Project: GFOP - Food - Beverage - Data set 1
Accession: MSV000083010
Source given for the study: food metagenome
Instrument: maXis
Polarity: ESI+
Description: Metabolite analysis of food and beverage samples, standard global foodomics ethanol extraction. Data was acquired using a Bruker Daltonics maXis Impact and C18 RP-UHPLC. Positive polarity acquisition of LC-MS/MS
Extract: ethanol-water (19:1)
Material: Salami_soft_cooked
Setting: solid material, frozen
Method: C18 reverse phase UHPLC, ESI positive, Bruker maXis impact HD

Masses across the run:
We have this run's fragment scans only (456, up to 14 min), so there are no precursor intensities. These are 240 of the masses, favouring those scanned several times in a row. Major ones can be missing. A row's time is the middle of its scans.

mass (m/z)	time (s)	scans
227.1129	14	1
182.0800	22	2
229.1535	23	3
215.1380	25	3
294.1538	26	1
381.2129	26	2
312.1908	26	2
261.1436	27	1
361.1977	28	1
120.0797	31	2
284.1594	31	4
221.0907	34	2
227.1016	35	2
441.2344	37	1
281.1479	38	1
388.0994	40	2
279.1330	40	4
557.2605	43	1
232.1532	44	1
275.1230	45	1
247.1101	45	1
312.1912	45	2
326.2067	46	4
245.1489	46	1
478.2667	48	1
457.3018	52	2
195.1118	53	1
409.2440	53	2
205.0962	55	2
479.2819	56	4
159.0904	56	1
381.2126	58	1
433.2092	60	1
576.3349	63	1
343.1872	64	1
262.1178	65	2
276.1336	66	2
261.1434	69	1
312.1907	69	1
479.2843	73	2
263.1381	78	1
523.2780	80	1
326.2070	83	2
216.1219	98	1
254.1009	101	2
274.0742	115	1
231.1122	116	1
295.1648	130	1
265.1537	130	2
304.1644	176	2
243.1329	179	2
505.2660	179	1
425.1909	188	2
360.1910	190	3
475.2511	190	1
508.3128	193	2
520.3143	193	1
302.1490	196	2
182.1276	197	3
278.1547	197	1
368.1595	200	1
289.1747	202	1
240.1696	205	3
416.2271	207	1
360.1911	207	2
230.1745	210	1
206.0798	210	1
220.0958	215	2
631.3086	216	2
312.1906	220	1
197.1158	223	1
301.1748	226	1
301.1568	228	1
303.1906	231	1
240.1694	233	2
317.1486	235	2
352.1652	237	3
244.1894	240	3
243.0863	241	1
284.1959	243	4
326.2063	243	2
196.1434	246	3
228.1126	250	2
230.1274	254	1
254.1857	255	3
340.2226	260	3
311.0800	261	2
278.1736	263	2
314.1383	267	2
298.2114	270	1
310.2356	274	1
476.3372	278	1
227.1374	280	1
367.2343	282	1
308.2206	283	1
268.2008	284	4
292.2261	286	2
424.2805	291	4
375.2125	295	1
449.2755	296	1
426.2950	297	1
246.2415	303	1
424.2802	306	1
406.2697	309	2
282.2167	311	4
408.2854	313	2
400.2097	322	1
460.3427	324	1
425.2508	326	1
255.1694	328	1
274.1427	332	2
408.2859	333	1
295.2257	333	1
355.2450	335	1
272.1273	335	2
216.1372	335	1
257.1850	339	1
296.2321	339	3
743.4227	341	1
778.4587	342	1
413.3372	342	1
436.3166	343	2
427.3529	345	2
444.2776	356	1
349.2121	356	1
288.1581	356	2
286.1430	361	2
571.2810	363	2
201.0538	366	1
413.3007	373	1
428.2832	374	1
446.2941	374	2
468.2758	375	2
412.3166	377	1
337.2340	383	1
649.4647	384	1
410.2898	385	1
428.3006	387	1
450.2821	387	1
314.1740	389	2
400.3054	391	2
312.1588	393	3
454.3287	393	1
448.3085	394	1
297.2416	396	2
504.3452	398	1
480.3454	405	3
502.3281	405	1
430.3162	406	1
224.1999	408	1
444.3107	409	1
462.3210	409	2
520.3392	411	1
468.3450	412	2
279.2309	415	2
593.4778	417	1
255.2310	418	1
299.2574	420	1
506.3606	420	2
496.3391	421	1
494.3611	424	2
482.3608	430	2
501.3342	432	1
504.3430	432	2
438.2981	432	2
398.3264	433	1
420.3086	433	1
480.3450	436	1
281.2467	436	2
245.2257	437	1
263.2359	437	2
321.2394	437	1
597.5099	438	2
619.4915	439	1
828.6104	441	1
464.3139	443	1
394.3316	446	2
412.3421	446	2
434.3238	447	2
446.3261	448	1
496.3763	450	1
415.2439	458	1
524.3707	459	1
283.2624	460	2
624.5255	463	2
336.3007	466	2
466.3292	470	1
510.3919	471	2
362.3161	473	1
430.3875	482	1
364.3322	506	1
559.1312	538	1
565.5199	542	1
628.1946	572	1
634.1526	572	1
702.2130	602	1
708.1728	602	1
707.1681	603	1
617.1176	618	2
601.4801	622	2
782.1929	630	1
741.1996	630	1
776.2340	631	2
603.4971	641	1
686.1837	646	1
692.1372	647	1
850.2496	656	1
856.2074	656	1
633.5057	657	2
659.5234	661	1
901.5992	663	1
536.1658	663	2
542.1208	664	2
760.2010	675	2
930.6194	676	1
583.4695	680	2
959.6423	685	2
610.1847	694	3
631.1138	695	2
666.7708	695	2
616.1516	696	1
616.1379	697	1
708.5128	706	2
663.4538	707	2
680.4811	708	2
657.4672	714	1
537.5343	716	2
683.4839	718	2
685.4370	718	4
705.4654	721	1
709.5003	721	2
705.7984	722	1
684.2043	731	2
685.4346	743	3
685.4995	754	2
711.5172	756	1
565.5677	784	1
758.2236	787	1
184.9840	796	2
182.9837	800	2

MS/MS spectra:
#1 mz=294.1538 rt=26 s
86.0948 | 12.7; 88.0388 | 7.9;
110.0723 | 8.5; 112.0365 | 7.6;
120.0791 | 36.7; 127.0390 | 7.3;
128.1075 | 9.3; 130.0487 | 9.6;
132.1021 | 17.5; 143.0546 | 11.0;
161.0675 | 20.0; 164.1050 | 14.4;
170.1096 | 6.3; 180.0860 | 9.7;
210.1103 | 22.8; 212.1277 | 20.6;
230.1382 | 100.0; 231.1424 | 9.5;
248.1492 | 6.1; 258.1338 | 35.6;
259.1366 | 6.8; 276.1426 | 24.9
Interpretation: Tentatively CC(C)CC(NC(C=O)C(O)C(O)C(O)CO)C(=O)O or a related isomer (C12H23NO7, [M+H]+). Confidence 0.68. Class: Carboxylic acids and derivatives.
Peak formulas, by exact mass:
- 276.1426 = C12H22NO6+ (loss of H2O)
- 258.1338 = C12H20NO5+ (loss of 2 H2O)
- 248.1492 = C11H22NO5+ (loss of CH2O2)
- 230.1382 = C11H20NO4+ (loss of CH2O2 + H2O)
- 212.1277 = C11H18NO3+
- 210.1103 = C11H16NO3+
- 180.0860 = C6H14NO5+ (loss of C6H10O2)
- 164.1050 = C10H14NO+
- 132.1021 = C6H14NO2+ (loss of C6H10O5)
- 130.0487 = C5H8NO3+ (loss of C7H16O4)
- 127.0390 = C6H7O3+
- 120.0791 = C8H10N+
- 88.0388 = C3H6NO2+
- 86.0948 = C5H12N+
Possible structures for C12H23NO7 [M+H]+ (probability):
- 0.44 CC(C)CC(NC(C=O)C(O)C(O)C(O)CO)C(=O)O
- 0.04 CC(C)CC(NCC(=O)C(O)C(O)C(O)CO)C(=O)O
- 0.03 CC(C)(C)C(N)C(=O)OCC(=O)C(O)C(O)C(O)CO
- 0.49 other

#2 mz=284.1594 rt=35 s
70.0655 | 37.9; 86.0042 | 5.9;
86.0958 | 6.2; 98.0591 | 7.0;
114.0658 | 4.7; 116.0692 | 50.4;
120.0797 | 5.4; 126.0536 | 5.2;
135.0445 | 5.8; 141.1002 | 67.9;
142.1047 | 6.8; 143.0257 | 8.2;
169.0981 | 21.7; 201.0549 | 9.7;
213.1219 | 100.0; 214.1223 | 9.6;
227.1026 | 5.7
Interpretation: [M+H]+ of C13H21N3O4; probably Ala-Pro-Pro, CC(N)C(=O)N1CCCC1C(=O)N1CCCC1C(=O)O or a near isomer. Confidence 0.74.
Peak formulas, by exact mass:
- 227.1026 = C10H15N2O4+ (loss of C3H7N)
- 213.1219 = C10H17N2O3+ (loss of C3H5NO)
- 141.1002 = C7H13N2O+ (loss of C6H9NO3)
- 126.0536 = C6H8NO2+ (loss of C7H14N2O2)
- 120.0797 = C8H10N+ (loss of C5H12N2O4)
- 116.0692 = C5H10NO2+ (loss of C8H12N2O2)
- 114.0658 = C4H8N3O+ (loss of C9H14O3)
- 98.0591 = C5H8NO+ (loss of C8H14N2O3)
- 86.0958 = C5H12N+ (loss of C8H10N2O4)
- 70.0655 = C4H8N+

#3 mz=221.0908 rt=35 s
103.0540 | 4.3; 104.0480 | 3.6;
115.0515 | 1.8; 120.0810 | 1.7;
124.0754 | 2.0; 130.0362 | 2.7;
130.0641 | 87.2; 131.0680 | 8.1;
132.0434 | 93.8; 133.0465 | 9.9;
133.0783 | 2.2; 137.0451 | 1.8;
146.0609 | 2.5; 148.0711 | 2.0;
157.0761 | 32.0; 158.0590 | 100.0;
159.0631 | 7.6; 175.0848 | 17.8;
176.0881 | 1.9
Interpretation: [M+H]+ of C11H12N2O3; best candidate, uncertain: Oxindolylalanine, NC(CC1C(=O)Nc2ccccc21)C(=O)O. Confidence 0.56.
Peak formulas, by exact mass:
- 175.0848 = C10H11N2O+ (loss of CH2O2)
- 158.0590 = C10H8NO+ (loss of CH5NO2)
- 157.0761 = C10H9N2+ (loss of CH2O2 + H2O)
- 132.0434 = C8H6NO+ (loss of C3H7NO2)
- 130.0641 = C9H8N+ (loss of C2H5NO3)
- 103.0540 = C8H7+ (loss of C3H6N2O3)
Possible structures for C11H12N2O3 [M+H]+ (probability):
- 0.56 Oxindolylalanine, NC(CC1C(=O)Nc2ccccc21)C(=O)O
- 0.03 2-amino-3-(3-hydroxyindol-3-yl)propanoic acid, NC(CC1(O)C=Nc2ccccc21)C(=O)O
- 0.03 NC1CC2(O)C(O)c3ccccc3N2C1=O (in silico)
- 0.38 other

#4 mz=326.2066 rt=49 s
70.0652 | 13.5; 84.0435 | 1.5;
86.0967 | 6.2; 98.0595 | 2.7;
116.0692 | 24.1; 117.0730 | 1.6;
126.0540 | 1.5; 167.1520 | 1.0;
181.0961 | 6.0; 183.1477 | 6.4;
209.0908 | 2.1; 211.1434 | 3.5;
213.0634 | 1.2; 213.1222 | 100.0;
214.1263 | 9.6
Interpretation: Tentatively Ile-Pro-Pro, CCC(C)C(N)C(=O)N1CCCC1C(=O)N1CCCC1C(=O)O or a related isomer (C16H27N3O4, [M+H]+). Confidence 0.52.
Peak formulas, by exact mass:
- 213.1222 = C10H17N2O3+ (loss of C6H11NO)
- 183.1477 = C10H19N2O+ (loss of C6H9NO3)
- 181.0961 = C9H13N2O2+ (loss of C7H15NO2)
- 116.0692 = C5H10NO2+
- 86.0967 = C5H12N+
- 70.0652 = C4H8N+
Possible structures for C16H27N3O4 [M+H]+ (probability):
- 0.34 Ile-Pro-Pro, CCC(C)C(N)C(=O)N1CCCC1C(=O)N1CCCC1C(=O)O
- 0.30 Leu-Pro-Pro, CC(C)CC(N)C(=O)N1CCCC1C(=O)N1CCCC1C(=O)O
- 0.36 other

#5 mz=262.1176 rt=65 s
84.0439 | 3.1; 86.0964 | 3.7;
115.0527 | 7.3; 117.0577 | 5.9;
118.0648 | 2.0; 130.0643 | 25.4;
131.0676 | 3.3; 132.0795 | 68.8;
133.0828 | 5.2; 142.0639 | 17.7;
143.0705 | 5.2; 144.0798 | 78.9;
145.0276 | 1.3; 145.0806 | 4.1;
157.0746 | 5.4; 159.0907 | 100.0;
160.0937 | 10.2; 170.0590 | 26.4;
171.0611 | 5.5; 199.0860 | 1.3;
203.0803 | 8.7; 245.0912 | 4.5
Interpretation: [M+H]+ of C13H15N3O3; probably Trp-gly, NC(Cc1c[nH]c2ccccc12)C(=O)NCC(=O)O or a near isomer. Confidence 0.88. Class: Carboxylic acids and derivatives.
Peak formulas, by exact mass:
- 245.0912 = C13H13N2O3+ (loss of NH3)
- 203.0803 = C11H11N2O2+ (loss of C2H5NO)
- 170.0590 = C11H8NO+ (loss of C2H8N2O2)
- 159.0907 = C10H11N2+ (loss of C3H5NO3)
- 157.0746 = C10H9N2+ (loss of C3H7NO3)
- 144.0798 = C10H10N+ (loss of C3H6N2O3)
- 143.0705 = C7H11O3+ (loss of C6H5N3)
- 142.0639 = C10H8N+ (loss of C3H8N2O3)
- 132.0795 = C9H10N+ (loss of C4H6N2O3)
- 130.0643 = C9H8N+ (loss of C4H8N2O3)
- 115.0527 = C9H7+ (loss of C4H9N3O3)

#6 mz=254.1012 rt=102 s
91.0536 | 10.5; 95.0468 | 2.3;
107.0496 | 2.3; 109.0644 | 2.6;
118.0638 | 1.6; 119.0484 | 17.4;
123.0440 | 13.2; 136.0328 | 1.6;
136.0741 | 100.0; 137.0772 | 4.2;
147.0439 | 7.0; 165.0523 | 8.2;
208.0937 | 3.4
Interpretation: [M+H]+ of C12H15NO5; best candidate, uncertain: N-Lactoyl-tyrosine (N-Lac-Tyr), CC(O)C(=O)NC(Cc1ccc(O)cc1)C(=O)O. Confidence 0.67.
Peak formulas, by exact mass:
- 165.0523 = C9H9O3+ (loss of C3H7NO2)
- 147.0439 = C9H7O2+ (loss of C3H9NO3)
- 136.0741 = C8H10NO+ (loss of C4H6O4)
- 123.0440 = C7H7O2+ (loss of C5H9NO3)
- 119.0484 = C8H7O+ (loss of C4H9NO4)
- 91.0536 = C7H7+ (loss of C5H9NO5)
Possible structures for C12H15NO5 [M+H]+ (probability):
- 0.67 N-Lactoyl-tyrosine (N-Lac-Tyr), CC(O)C(=O)NC(Cc1ccc(O)cc1)C(=O)O
- 0.33 other

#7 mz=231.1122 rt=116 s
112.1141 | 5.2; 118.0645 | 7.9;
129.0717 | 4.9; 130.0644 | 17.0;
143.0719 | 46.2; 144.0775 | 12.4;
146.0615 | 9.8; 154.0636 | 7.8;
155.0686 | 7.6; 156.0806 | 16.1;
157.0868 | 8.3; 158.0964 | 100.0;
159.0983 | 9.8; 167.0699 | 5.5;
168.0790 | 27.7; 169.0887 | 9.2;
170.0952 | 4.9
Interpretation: Neutral formula C13H14N2O2 ([M+H]+); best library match Tetrahydroharman-3-carboxylic acid, SMILES CC1NC(C(=O)O)Cc2c1[nH]c1ccccc21.
Peak formulas, by exact mass:
- 170.0952 = C12H12N+ (loss of CH3NO2)
- 168.0790 = C12H10N+ (loss of CH5NO2)
- 158.0964 = C11H12N+ (loss of C2H3NO2)
- 156.0806 = C11H10N+ (loss of C2H5NO2)
- 154.0636 = C11H8N+ (loss of C2H7NO2)
- 130.0644 = C9H8N+ indolylmethyl (quinolinium)
- 118.0645 = C8H8N+ (loss of C5H7NO2)

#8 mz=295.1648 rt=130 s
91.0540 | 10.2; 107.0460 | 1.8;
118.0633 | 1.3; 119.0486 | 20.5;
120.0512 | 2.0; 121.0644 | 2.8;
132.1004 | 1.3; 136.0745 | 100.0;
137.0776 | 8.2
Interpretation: Putatively H-Tyr-Leu-OH (C15H22N2O4, [M+H]+): CC(C)CC(NC(=O)C(N)Cc1ccc(O)cc1)C(=O)O Could also be H-Tyr-Ile-OH (CCC(C)C(NC(=O)C(N)Cc1ccc(O)cc1)C(=O)O).
Peak formulas, by exact mass:
- 136.0745 = C8H10NO+ (loss of C7H13NO3)
- 132.1004 = C6H14NO2+ (loss of C9H9NO2)
- 121.0644 = C8H9O+ (loss of C7H14N2O3)
- 119.0486 = C8H7O+ (loss of C7H16N2O3)
- 91.0540 = C7H7+

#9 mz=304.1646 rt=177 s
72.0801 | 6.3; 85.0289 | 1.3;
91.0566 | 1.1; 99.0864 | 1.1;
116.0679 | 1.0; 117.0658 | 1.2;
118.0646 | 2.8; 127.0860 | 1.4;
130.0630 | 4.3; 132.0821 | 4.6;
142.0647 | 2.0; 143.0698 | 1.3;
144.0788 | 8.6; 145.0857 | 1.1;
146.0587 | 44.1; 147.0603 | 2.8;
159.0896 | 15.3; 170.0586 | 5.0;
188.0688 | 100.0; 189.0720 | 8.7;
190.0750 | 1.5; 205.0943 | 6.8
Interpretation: Tentatively Val-trp, CC(C)C(N)C(=O)NC(Cc1c[nH]c2ccccc12)C(=O)O or a related isomer (C16H21N3O3, [M+H]+). Confidence 0.63.
Peak formulas, by exact mass:
- 205.0943 = C11H13N2O2+ (loss of C5H9NO)
- 188.0688 = C11H10NO2+ (loss of C5H12N2O)
- 170.0586 = C11H8NO+ (loss of C5H14N2O2)
- 159.0896 = C10H11N2+ (loss of C6H11NO3)
- 146.0587 = C9H8NO+ (loss of C7H14N2O2)
- 144.0788 = C10H10N+ (loss of C6H12N2O3)
- 130.0630 = C9H8N+ (loss of C7H14N2O3)
- 72.0801 = C4H10N+

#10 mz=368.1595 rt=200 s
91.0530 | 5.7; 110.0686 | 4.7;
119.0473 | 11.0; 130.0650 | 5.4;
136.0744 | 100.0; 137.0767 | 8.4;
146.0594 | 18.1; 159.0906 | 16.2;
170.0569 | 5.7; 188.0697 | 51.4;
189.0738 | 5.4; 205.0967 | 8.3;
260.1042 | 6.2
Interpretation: [M+H]+ of C20H21N3O4; probably YW dipeptide, NC(Cc1ccc(O)cc1)C(=O)NC(Cc1c[nH]c2ccccc12)C(=O)O or a near isomer. Confidence 0.74.
Peak formulas, by exact mass:
- 260.1042 = C18H14NO+ (loss of C2H8N2O3)
- 205.0967 = C11H13N2O2+ (loss of C9H9NO2)
- 188.0697 = C11H10NO2+ (loss of C9H12N2O2)
- 159.0906 = C10H11N2+
- 146.0594 = C9H8NO+
- 136.0744 = C8H10NO+
- 130.0650 = C9H8N+
- 119.0473 = C8H7O+
- 91.0530 = C7H7+

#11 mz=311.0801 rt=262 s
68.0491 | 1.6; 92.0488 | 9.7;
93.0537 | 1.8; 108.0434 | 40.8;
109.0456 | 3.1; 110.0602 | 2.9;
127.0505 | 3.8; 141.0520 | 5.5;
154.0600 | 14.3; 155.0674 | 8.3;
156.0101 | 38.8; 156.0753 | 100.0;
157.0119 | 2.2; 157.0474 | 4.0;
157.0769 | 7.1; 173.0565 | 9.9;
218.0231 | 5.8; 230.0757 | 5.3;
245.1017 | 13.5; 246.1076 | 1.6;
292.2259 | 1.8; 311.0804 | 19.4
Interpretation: Likely Sulfadimethoxine, COc1cc(NS(=O)(=O)c2ccc(N)cc2)nc(OC)n1 (C12H14N4O4S, [M+H]+). Confidence 0.79.
Peak formulas, by exact mass:
- 311.0804 = C12H15N4O4S+ precursor
- 245.1017 = C12H13N4O2+ (loss of H2O2S)
- 218.0231 = C6H8N3O4S+ from *S(=O)(=O)Nc1cc(OC)nc(OC)n1
- 157.0474 = C7H9O4+ (loss of C5H6N4S)
- 156.0753 = C6H10N3O2+ from *Nc1cc(OC)nc(OC)n1
- 156.0101 = C6H6NO2S+ from *S(=O)(=O)c1ccc(N)cc1
- 154.0600 = C6H8N3O2+ from *Nc1cc(OC)nc(OC)n1
- 108.0434 = C6H6NO+
- 92.0488 = C6H6N+ from *c1ccc(N)cc1
Possible structures for C12H14N4O4S [M+H]+ (probability):
- 0.79 Sulfadimethoxine, COc1cc(NS(=O)(=O)c2ccc(N)cc2)nc(OC)n1
- 0.09 sulphamoprine, COc1cc(OC)nc(NS(=O)(=O)c2ccc(N)cc2)n1
- 0.05 Sulfadoxine, COc1ncnc(NS(=O)(=O)c2ccc(N)cc2)c1OC
- 0.07 other

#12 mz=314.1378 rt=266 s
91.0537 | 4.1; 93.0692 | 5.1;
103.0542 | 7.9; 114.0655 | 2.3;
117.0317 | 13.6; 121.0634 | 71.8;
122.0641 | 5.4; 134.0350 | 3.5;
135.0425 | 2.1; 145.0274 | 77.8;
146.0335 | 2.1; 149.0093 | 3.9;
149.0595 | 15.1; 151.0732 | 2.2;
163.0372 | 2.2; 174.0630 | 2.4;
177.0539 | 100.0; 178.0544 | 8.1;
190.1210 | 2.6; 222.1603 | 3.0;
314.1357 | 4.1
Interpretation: Neutral formula C18H19NO4 ([M+H]+); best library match feruloyltyramine, SMILES COc1cc(C=CC(=O)NCCc2ccc(O)cc2)ccc1O.
Peak formulas, by exact mass:
- 314.1357 = C18H20NO4+ precursor
- 177.0539 = C10H9O3+ feruloyl acylium
- 163.0372 = C9H7O3+ caffeoyl acylium
- 149.0595 = C9H9O2+ from *C=Cc1ccc(O)c(OC)c1
- 145.0274 = C9H5O2+ (loss of C9H15NO2)
- 121.0634 = C8H9O+ from *CCc1ccc(O)cc1
- 117.0317 = C8H5O+ (loss of C10H15NO3)
- 103.0542 = C8H7+
- 93.0692 = C7H9+
- 91.0537 = C7H7+ benzyl/tropylium

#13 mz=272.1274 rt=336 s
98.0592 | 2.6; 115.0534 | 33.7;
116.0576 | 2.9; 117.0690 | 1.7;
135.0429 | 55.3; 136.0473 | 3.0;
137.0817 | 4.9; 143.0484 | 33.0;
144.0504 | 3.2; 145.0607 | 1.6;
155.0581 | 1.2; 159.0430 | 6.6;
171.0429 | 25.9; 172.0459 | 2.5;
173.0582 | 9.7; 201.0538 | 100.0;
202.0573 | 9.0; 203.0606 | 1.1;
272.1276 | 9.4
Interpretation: Putatively Piperyline (C16H17NO3, [M+H]+): C1CCCN1C(=O)C=CC=Cc1ccc2c(c1)OCO2.
Peak formulas, by exact mass:
- 272.1276 = C16H18NO3+ precursor
- 201.0538 = C12H9O3+ from *C(=O)C=CC=Cc1ccc2c(c1)OCO2
- 173.0582 = C11H9O2+ from *C=CC=Cc1ccc2c(c1)OCO2
- 171.0429 = C11H7O2+ (loss of C5H11NO)
- 159.0430 = C10H7O2+ (loss of C6H11NO)
- 143.0484 = C10H7O+ (loss of C6H11NO2)
- 135.0429 = C8H7O2+ (loss of C8H11NO)
- 117.0690 = C9H9+ (loss of C7H9NO3)
- 115.0534 = C9H7+ (loss of C7H11NO3)
- 98.0592 = C5H8NO+ from *C(=O)N1CCCC1

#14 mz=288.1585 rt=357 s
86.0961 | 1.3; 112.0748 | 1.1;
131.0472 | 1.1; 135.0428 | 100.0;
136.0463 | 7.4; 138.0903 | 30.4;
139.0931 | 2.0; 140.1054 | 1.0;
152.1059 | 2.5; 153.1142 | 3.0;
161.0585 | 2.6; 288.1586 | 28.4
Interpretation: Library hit: Piperanine; C17H21NO3; [M+H]+; c1cc2c(cc1CCC=CC(=O)N1CCCCC1)OCO2.
Peak formulas, by exact mass:
- 288.1586 = C17H22NO3+ precursor
- 161.0585 = C10H9O2+ (loss of C7H13NO)
- 152.1059 = C9H14NO+ from *CC=CC(=O)N1CCCCC1
- 140.1054 = C8H14NO+ from *C=CC(=O)N1CCCCC1
- 138.0903 = C8H12NO+ from *C=CC(=O)N1CCCCC1
- 135.0428 = C8H7O2+ methylenedioxybenzyl or methoxybenzoyl
- 131.0472 = C9H7O+ (loss of C8H15NO2)

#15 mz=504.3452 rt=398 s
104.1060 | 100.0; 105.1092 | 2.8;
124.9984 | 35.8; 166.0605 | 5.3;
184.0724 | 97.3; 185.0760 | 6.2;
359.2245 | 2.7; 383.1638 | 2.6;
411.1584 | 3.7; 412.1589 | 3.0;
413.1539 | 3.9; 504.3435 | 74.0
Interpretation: A weak lead: LPC O-18:3, C26H50NO6P, [M+H]+. Confidence 0.54.
Peak formulas, by exact mass:
- 504.3435 = C26H51NO6P+ precursor
- 184.0724 = C5H15NO4P+
- 166.0605 = C5H13NO3P+
- 124.9984 = C2H6O4P+
- 104.1060 = C5H14NO+

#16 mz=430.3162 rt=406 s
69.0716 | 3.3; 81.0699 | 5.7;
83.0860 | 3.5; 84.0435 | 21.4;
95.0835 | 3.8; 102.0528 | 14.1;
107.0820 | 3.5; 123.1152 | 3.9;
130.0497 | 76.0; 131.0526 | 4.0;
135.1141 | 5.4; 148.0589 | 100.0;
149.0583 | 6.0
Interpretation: Tentatively 2-(12-hydroxyoctadecanoylamino)pentanedioic acid, CCCCCCC(O)CCCCCCCCCCC(=O)NC(CCC(=O)O)C(=O)O or a related isomer (C23H43NO6, [M+H]+). Confidence 0.53. Class: Carboxylic acids and derivatives.
Peak formulas, by exact mass:
- 149.0583 = C9H9O2+
- 148.0589 = C5H10NO4+
- 130.0497 = C5H8NO3+
- 84.0435 = C4H6NO+
- 81.0699 = C6H9+
Possible structures for C23H43NO6 [M+H]+ (probability):
- 0.33 2-(12-hydroxyoctadecanoylamino)pentanedioic acid, CCCCCCC(O)CCCCCCCCCCC(=O)NC(CCC(=O)O)C(=O)O
- 0.06 3-hydroxyoctadecanoyl glutamic acid, CCCCCCCCCCCCCCCC(O)CC(=O)NC(CCC(=O)O)C(=O)O (in silico)
- 0.61 other

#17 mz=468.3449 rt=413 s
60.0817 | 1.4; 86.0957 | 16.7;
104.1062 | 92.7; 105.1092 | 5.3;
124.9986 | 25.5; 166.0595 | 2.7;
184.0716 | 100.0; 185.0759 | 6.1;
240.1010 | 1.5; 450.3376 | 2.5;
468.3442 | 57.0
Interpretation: A weak lead: LPC O-15:0, C23H50NO6P, [M+H]+. Confidence 0.61.
Peak formulas, by exact mass:
- 468.3442 = C23H51NO6P+ precursor
- 184.0716 = C5H15NO4P+
- 124.9986 = C2H6O4P+
- 104.1062 = C5H14NO+
- 86.0957 = C5H12N+

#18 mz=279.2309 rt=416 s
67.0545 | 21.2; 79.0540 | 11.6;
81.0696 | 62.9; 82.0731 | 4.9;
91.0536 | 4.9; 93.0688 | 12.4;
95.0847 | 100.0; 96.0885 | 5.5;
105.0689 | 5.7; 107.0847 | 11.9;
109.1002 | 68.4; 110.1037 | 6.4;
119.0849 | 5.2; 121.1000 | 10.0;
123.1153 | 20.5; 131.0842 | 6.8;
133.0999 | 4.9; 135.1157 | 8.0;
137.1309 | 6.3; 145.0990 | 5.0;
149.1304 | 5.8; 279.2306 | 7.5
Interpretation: Lipid FA 18:3 (C18H30O2, [M+H]+), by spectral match. The chain is known only by its carbons and double bonds.
Peak formulas, by exact mass:
- 279.2306 = C18H31O2+ precursor
- 149.1304 = C11H17+ (loss of C7H14O2)
- 145.0990 = C11H13+
- 137.1309 = C10H17+ (loss of C8H14O2)
- 135.1157 = C10H15+ (loss of C8H16O2)
- 133.0999 = C10H13+ (loss of C8H18O2)
- 131.0842 = C10H11+
- 123.1153 = C9H15+ (loss of C9H16O2)
- 121.1000 = C9H13+ (loss of C9H18O2)
- 119.0849 = C9H11+ (loss of C9H20O2)
- 109.1002 = C8H13+ (loss of C10H18O2)
- 107.0847 = C8H11+ (loss of C10H20O2)
- 105.0689 = C8H9+ (loss of C10H22O2)
- 95.0847 = C7H11+ (loss of C11H20O2)
- 93.0688 = C7H9+ (loss of C11H22O2)
- 91.0536 = C7H7+ (loss of C11H24O2)
- 81.0696 = C6H9+ (loss of C12H22O2)
- 79.0540 = C6H7+
- 67.0545 = C5H7+

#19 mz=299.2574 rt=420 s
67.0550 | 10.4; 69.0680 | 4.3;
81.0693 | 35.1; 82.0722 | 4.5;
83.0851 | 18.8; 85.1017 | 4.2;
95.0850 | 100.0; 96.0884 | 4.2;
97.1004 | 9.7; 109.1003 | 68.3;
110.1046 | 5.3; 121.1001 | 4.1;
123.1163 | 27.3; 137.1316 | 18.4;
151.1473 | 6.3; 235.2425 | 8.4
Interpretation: A weak lead: MG 15:0, C18H36O4, [M+H-H2O]+. Confidence 0.60.
Peak formulas, by exact mass:
- 151.1473 = C11H19+ (loss of C7H16O3)
- 137.1316 = C10H17+ (loss of C8H18O3)
- 123.1163 = C9H15+ (loss of C9H20O3)
- 121.1001 = C9H13+
- 109.1003 = C8H13+ (loss of C10H22O3)
- 97.1004 = C7H13+
- 95.0850 = C7H11+
- 85.1017 = C6H13+
- 83.0851 = C6H11+
- 81.0693 = C6H9+
- 69.0680 = C5H9+
- 67.0550 = C5H7+

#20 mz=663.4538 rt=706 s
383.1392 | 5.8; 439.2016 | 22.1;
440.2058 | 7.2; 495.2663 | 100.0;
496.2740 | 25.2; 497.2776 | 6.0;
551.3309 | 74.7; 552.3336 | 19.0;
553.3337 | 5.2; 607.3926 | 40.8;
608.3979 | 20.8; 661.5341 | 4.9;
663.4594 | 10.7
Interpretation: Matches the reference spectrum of Tris(2,4-di-tert-butylphenyl)phosphate. Formula C42H63O4P, ion [M+H]+, structure O(c1ccc(C(C)(C)C)cc1C(C)(C)C)P(=O)(Oc1ccc(C(C)(C)C)cc1C(C)(C)C)Oc1ccc(C(C)(C)C)cc1C(C)(C)C.
Peak formulas, by exact mass:
- 495.2663 = C30H40O4P+ (loss of C12H24)
- 439.2016 = C26H32O4P+
- 383.1392 = C22H24O4P+

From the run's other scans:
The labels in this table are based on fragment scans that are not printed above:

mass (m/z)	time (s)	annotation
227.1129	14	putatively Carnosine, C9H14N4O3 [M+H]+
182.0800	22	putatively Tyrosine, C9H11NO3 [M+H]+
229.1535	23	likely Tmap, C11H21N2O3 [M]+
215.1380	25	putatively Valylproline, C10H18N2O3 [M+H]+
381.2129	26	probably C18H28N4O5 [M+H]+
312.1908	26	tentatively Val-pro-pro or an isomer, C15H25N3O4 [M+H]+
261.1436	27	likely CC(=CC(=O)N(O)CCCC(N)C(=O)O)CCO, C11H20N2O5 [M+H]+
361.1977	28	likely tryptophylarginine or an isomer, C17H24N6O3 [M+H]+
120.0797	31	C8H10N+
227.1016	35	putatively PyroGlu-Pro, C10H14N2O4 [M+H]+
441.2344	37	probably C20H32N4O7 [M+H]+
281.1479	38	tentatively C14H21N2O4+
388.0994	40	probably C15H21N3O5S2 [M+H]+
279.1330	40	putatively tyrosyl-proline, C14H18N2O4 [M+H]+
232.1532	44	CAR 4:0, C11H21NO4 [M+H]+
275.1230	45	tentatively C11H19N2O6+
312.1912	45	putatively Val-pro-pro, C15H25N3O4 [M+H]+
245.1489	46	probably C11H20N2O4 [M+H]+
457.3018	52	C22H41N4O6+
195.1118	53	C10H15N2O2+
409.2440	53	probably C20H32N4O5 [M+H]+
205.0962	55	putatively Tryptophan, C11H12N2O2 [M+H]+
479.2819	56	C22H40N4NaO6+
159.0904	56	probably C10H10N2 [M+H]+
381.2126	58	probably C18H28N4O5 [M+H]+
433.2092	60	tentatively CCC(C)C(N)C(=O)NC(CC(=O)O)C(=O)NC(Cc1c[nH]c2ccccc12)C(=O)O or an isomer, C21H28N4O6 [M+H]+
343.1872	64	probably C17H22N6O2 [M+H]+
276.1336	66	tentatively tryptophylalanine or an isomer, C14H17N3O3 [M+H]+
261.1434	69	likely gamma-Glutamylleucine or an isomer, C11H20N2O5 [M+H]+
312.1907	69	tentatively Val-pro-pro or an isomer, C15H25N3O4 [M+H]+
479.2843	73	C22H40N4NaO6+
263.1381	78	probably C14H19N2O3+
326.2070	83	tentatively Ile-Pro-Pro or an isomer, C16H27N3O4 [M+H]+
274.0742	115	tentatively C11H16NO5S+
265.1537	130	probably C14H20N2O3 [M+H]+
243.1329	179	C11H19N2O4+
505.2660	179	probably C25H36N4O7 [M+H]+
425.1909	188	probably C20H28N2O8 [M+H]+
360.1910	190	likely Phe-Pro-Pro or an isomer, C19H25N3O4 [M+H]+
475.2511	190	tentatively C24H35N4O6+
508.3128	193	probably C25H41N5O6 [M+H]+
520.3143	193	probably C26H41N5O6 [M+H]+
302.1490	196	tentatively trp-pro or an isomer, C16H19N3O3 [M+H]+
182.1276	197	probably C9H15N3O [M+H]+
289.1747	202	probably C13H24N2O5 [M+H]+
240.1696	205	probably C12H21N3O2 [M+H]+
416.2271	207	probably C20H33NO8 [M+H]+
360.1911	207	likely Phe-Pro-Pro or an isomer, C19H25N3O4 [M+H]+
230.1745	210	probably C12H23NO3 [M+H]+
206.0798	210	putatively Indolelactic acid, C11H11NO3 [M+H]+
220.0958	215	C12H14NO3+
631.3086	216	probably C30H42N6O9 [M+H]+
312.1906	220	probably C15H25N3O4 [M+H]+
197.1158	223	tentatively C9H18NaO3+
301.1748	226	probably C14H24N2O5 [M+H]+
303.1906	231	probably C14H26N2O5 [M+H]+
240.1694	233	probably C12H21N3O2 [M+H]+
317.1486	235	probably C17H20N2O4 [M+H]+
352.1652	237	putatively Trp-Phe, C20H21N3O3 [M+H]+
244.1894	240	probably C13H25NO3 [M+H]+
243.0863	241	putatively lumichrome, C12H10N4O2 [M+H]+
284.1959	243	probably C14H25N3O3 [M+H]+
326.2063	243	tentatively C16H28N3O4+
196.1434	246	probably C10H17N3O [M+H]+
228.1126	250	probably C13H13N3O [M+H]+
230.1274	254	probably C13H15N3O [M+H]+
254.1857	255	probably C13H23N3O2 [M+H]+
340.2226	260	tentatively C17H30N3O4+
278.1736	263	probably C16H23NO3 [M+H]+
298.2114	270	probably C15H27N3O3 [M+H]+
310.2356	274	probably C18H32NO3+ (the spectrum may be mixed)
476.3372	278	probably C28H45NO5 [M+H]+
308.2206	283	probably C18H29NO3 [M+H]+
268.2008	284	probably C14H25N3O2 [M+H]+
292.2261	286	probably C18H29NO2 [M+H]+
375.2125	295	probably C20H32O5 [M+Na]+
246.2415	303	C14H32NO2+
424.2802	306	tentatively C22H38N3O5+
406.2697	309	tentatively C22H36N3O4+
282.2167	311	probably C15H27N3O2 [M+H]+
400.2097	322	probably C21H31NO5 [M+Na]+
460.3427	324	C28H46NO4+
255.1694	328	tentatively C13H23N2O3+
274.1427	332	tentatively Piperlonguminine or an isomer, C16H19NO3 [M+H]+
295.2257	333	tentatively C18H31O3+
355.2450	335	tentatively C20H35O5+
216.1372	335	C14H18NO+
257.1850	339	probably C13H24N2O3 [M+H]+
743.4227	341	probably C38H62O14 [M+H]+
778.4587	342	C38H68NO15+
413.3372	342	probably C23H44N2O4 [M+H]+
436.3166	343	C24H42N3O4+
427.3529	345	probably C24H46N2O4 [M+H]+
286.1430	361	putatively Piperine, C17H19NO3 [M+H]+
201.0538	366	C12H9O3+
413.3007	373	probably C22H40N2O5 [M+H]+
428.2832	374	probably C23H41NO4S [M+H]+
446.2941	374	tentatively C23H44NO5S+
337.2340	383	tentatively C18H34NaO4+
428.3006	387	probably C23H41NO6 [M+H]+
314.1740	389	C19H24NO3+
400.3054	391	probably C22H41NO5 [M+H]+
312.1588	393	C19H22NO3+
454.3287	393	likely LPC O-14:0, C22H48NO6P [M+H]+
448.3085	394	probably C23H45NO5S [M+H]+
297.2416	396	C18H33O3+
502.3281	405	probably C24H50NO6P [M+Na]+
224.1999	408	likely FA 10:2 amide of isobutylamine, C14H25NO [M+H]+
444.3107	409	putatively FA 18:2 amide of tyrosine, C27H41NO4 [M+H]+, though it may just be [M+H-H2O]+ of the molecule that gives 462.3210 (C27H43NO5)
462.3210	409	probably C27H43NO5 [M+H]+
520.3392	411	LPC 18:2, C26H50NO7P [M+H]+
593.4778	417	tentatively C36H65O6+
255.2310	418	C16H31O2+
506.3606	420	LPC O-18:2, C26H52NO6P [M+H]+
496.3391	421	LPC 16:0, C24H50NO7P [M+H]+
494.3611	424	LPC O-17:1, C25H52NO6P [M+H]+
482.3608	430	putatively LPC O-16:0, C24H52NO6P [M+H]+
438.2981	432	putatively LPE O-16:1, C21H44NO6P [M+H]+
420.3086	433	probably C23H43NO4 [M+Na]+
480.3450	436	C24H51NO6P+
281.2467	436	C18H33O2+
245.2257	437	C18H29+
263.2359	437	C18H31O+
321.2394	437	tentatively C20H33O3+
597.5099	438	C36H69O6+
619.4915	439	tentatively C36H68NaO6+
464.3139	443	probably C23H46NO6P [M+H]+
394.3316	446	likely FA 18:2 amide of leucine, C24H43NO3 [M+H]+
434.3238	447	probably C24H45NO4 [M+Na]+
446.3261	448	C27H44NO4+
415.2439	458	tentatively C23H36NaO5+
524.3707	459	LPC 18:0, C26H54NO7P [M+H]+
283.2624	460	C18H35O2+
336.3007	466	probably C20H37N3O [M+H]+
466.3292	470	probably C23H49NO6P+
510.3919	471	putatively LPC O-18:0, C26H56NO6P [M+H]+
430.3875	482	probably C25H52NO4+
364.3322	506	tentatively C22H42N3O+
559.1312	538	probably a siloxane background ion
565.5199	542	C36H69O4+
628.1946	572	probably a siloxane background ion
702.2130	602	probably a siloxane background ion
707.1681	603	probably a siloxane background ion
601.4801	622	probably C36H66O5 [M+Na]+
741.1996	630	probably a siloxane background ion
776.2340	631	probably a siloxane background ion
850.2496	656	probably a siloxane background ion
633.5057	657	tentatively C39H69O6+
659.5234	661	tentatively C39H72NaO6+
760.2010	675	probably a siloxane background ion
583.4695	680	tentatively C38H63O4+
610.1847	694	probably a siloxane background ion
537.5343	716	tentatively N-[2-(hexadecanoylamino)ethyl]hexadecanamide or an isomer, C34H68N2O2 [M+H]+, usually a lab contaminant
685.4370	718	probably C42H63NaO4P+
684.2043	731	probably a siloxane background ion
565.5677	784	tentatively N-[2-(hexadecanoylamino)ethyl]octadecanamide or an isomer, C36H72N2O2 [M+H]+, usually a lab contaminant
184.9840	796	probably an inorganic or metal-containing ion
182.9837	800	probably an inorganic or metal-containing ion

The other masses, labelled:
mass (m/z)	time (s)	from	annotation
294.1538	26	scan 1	tentatively CC(C)CC(NC(C=O)C(O)C(O)C(O)CO)C(=O)O or an isomer, C12H23NO7 [M+H]+
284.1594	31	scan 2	likely Ala-Pro-Pro or an isomer, C13H21N3O4 [M+H]+
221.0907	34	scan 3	tentatively Oxindolylalanine, C11H12N2O3 [M+H]+
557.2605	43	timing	probably [2M+H]+ of the molecule that gives 279.1330 (putatively tyrosyl-proline)
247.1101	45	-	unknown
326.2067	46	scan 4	tentatively Ile-Pro-Pro or an isomer, C16H27N3O4 [M+H]+
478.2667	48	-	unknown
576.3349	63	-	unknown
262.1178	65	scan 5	likely Trp-gly or an isomer, C13H15N3O3 [M+H]+
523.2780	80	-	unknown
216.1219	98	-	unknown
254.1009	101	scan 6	tentatively N-Lactoyl-tyrosine (N-Lac-Tyr), C12H15NO5 [M+H]+
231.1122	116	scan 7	putatively Tetrahydroharman-3-carboxylic acid, C13H14N2O2 [M+H]+
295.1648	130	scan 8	putatively H-Tyr-Leu-OH or an isomer, C15H22N2O4 [M+H]+
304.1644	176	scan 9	tentatively Val-trp or an isomer, C16H21N3O3 [M+H]+
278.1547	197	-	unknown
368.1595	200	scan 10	likely YW dipeptide or an isomer, C20H21N3O4 [M+H]+
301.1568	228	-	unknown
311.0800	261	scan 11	likely Sulfadimethoxine, C12H14N4O4S [M+H]+, often an added standard
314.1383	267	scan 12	putatively feruloyltyramine, C18H19NO4 [M+H]+
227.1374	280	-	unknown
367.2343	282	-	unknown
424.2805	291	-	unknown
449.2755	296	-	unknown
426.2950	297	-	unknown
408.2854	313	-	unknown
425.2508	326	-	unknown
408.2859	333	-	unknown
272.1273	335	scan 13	putatively Piperyline, C16H17NO3 [M+H]+
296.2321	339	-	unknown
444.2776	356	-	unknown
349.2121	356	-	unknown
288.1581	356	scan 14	putatively Piperanine, C17H21NO3 [M+H]+
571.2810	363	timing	probably [2M+H]+ of the molecule that gives 286.1430 (putatively Piperine)
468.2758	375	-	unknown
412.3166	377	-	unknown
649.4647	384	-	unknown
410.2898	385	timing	probably [M+H-H2O]+ of the molecule that gives 428.3006 (C23H41NO6)
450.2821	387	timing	probably [M+Na]+ of the molecule that gives 428.3006 (C23H41NO6)
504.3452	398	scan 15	tentatively LPC O-18:3, C26H50NO6P [M+H]+
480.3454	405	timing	probably [M+H]+ of the molecule that gives 502.3281 (C24H50NO6P)
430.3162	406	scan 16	tentatively 2-(12-hydroxyoctadecanoylamino)pentanedioic acid or an isomer, C23H43NO6 [M+H]+
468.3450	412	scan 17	tentatively LPC O-15:0, C23H50NO6P [M+H]+
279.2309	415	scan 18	putatively FA 18:3, C18H30O2 [M+H]+
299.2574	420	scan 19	tentatively MG 15:0, C18H36O4 [M+H-H2O]+
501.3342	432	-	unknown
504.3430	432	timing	probably [M+Na]+ of the molecule that gives 482.3608 (putatively LPC O-16:0)
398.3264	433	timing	probably [M+H]+ of the molecule that gives 420.3086 (C23H43NO4)
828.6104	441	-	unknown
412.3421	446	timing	probably [M+H]+ of the molecule that gives 434.3238 (C24H45NO4)
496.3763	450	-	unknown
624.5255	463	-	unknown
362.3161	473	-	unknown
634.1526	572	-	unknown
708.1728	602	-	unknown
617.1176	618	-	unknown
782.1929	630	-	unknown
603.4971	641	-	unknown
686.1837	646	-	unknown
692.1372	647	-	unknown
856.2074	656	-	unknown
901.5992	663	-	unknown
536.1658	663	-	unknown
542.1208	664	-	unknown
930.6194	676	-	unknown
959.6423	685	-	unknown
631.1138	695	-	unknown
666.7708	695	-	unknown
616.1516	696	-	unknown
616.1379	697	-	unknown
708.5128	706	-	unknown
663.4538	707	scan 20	putatively Tris(2,4-di-tert-butylphenyl)phosphate, C42H63O4P [M+H]+, usually a lab contaminant
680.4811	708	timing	probably [M+NH4]+ of the molecule that gives 663.4538 (putatively Tris(2,4-di-tert-butylphenyl)phosphate), usually a lab contaminant
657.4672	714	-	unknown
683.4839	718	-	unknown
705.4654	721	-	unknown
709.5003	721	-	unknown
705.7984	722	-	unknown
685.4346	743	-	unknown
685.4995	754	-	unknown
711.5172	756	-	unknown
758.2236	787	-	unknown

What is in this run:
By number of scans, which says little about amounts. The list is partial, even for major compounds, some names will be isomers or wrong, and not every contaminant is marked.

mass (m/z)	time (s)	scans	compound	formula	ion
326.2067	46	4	tentatively Ile-Pro-Pro or an isomer	C16H27N3O4	[M+H]+
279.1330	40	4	putatively tyrosyl-proline	C14H18N2O4	[M+H]+
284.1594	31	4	likely Ala-Pro-Pro or an isomer	C13H21N3O4	[M+H]+
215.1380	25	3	putatively Valylproline	C10H18N2O3	[M+H]+
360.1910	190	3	likely Phe-Pro-Pro or an isomer	C19H25N3O4	[M+H]+
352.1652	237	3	putatively Trp-Phe	C20H21N3O3	[M+H]+
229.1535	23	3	likely Tmap	C11H21N2O3	[M]+
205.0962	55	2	putatively Tryptophan	C11H12N2O2	[M+H]+
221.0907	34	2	tentatively Oxindolylalanine	C11H12N2O3	[M+H]+
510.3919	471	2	putatively LPC O-18:0	C26H56NO6P	[M+H]+
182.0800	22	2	putatively Tyrosine	C9H11NO3	[M+H]+
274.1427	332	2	tentatively Piperlonguminine or an isomer	C16H19NO3	[M+H]+
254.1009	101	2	tentatively N-Lactoyl-tyrosine (N-Lac-Tyr)	C12H15NO5	[M+H]+
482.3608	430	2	putatively LPC O-16:0	C24H52NO6P	[M+H]+
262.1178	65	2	likely Trp-gly or an isomer	C13H15N3O3	[M+H]+
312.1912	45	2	putatively Val-pro-pro	C15H25N3O4	[M+H]+
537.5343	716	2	tentatively N-[2-(hexadecanoylamino)ethyl]hexadecanamide or an isomer, usually a lab contaminant	C34H68N2O2	[M+H]+
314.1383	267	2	putatively feruloyltyramine	C18H19NO4	[M+H]+
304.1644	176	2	tentatively Val-trp or an isomer	C16H21N3O3	[M+H]+
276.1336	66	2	tentatively tryptophylalanine or an isomer	C14H17N3O3	[M+H]+
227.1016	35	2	putatively PyroGlu-Pro	C10H14N2O4	[M+H]+
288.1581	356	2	putatively Piperanine	C17H21NO3	[M+H]+
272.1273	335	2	putatively Piperyline	C16H17NO3	[M+H]+
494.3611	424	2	LPC O-17:1	C25H52NO6P	[M+H]+
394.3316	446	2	likely FA 18:2 amide of leucine	C24H43NO3	[M+H]+
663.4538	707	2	putatively Tris(2,4-di-tert-butylphenyl)phosphate, usually a lab contaminant	C42H63O4P	[M+H]+
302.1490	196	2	tentatively trp-pro or an isomer	C16H19N3O3	[M+H]+
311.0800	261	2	likely Sulfadimethoxine, often an added standard	C12H14N4O4S	[M+H]+
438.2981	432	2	putatively LPE O-16:1	C21H44NO6P	[M+H]+
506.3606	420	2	LPC O-18:2	C26H52NO6P	[M+H]+
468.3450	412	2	tentatively LPC O-15:0	C23H50NO6P	[M+H]+
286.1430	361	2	putatively Piperine	C17H19NO3	[M+H]+
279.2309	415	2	putatively FA 18:3	C18H30O2	[M+H]+
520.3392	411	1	LPC 18:2	C26H50NO7P	[M+H]+
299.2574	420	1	tentatively MG 15:0	C18H36O4	[M+H-H2O]+
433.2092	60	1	tentatively CCC(C)C(N)C(=O)NC(CC(=O)O)C(=O)NC(Cc1c[nH]c2ccccc12)C(=O)O or an isomer	C21H28N4O6	[M+H]+
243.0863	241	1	putatively lumichrome	C12H10N4O2	[M+H]+
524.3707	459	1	LPC 18:0	C26H54NO7P	[M+H]+
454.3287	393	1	likely LPC O-14:0	C22H48NO6P	[M+H]+
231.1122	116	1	putatively Tetrahydroharman-3-carboxylic acid	C13H14N2O2	[M+H]+
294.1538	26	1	tentatively CC(C)CC(NC(C=O)C(O)C(O)C(O)CO)C(=O)O or an isomer	C12H23NO7	[M+H]+
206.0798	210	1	putatively Indolelactic acid	C11H11NO3	[M+H]+
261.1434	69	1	likely gamma-Glutamylleucine or an isomer	C11H20N2O5	[M+H]+
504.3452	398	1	tentatively LPC O-18:3	C26H50NO6P	[M+H]+
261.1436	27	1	likely CC(=CC(=O)N(O)CCCC(N)C(=O)O)CCO	C11H20N2O5	[M+H]+
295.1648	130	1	putatively H-Tyr-Leu-OH or an isomer	C15H22N2O4	[M+H]+
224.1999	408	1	likely FA 10:2 amide of isobutylamine	C14H25NO	[M+H]+
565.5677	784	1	tentatively N-[2-(hexadecanoylamino)ethyl]octadecanamide or an isomer, usually a lab contaminant	C36H72N2O2	[M+H]+
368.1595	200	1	likely YW dipeptide or an isomer	C20H21N3O4	[M+H]+
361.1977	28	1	likely tryptophylarginine or an isomer	C17H24N6O3	[M+H]+
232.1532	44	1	CAR 4:0	C11H21NO4	[M+H]+
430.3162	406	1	tentatively 2-(12-hydroxyoctadecanoylamino)pentanedioic acid or an isomer	C23H43NO6	[M+H]+
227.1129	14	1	putatively Carnosine	C9H14N4O3	[M+H]+
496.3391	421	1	LPC 16:0	C24H50NO7P	[M+H]+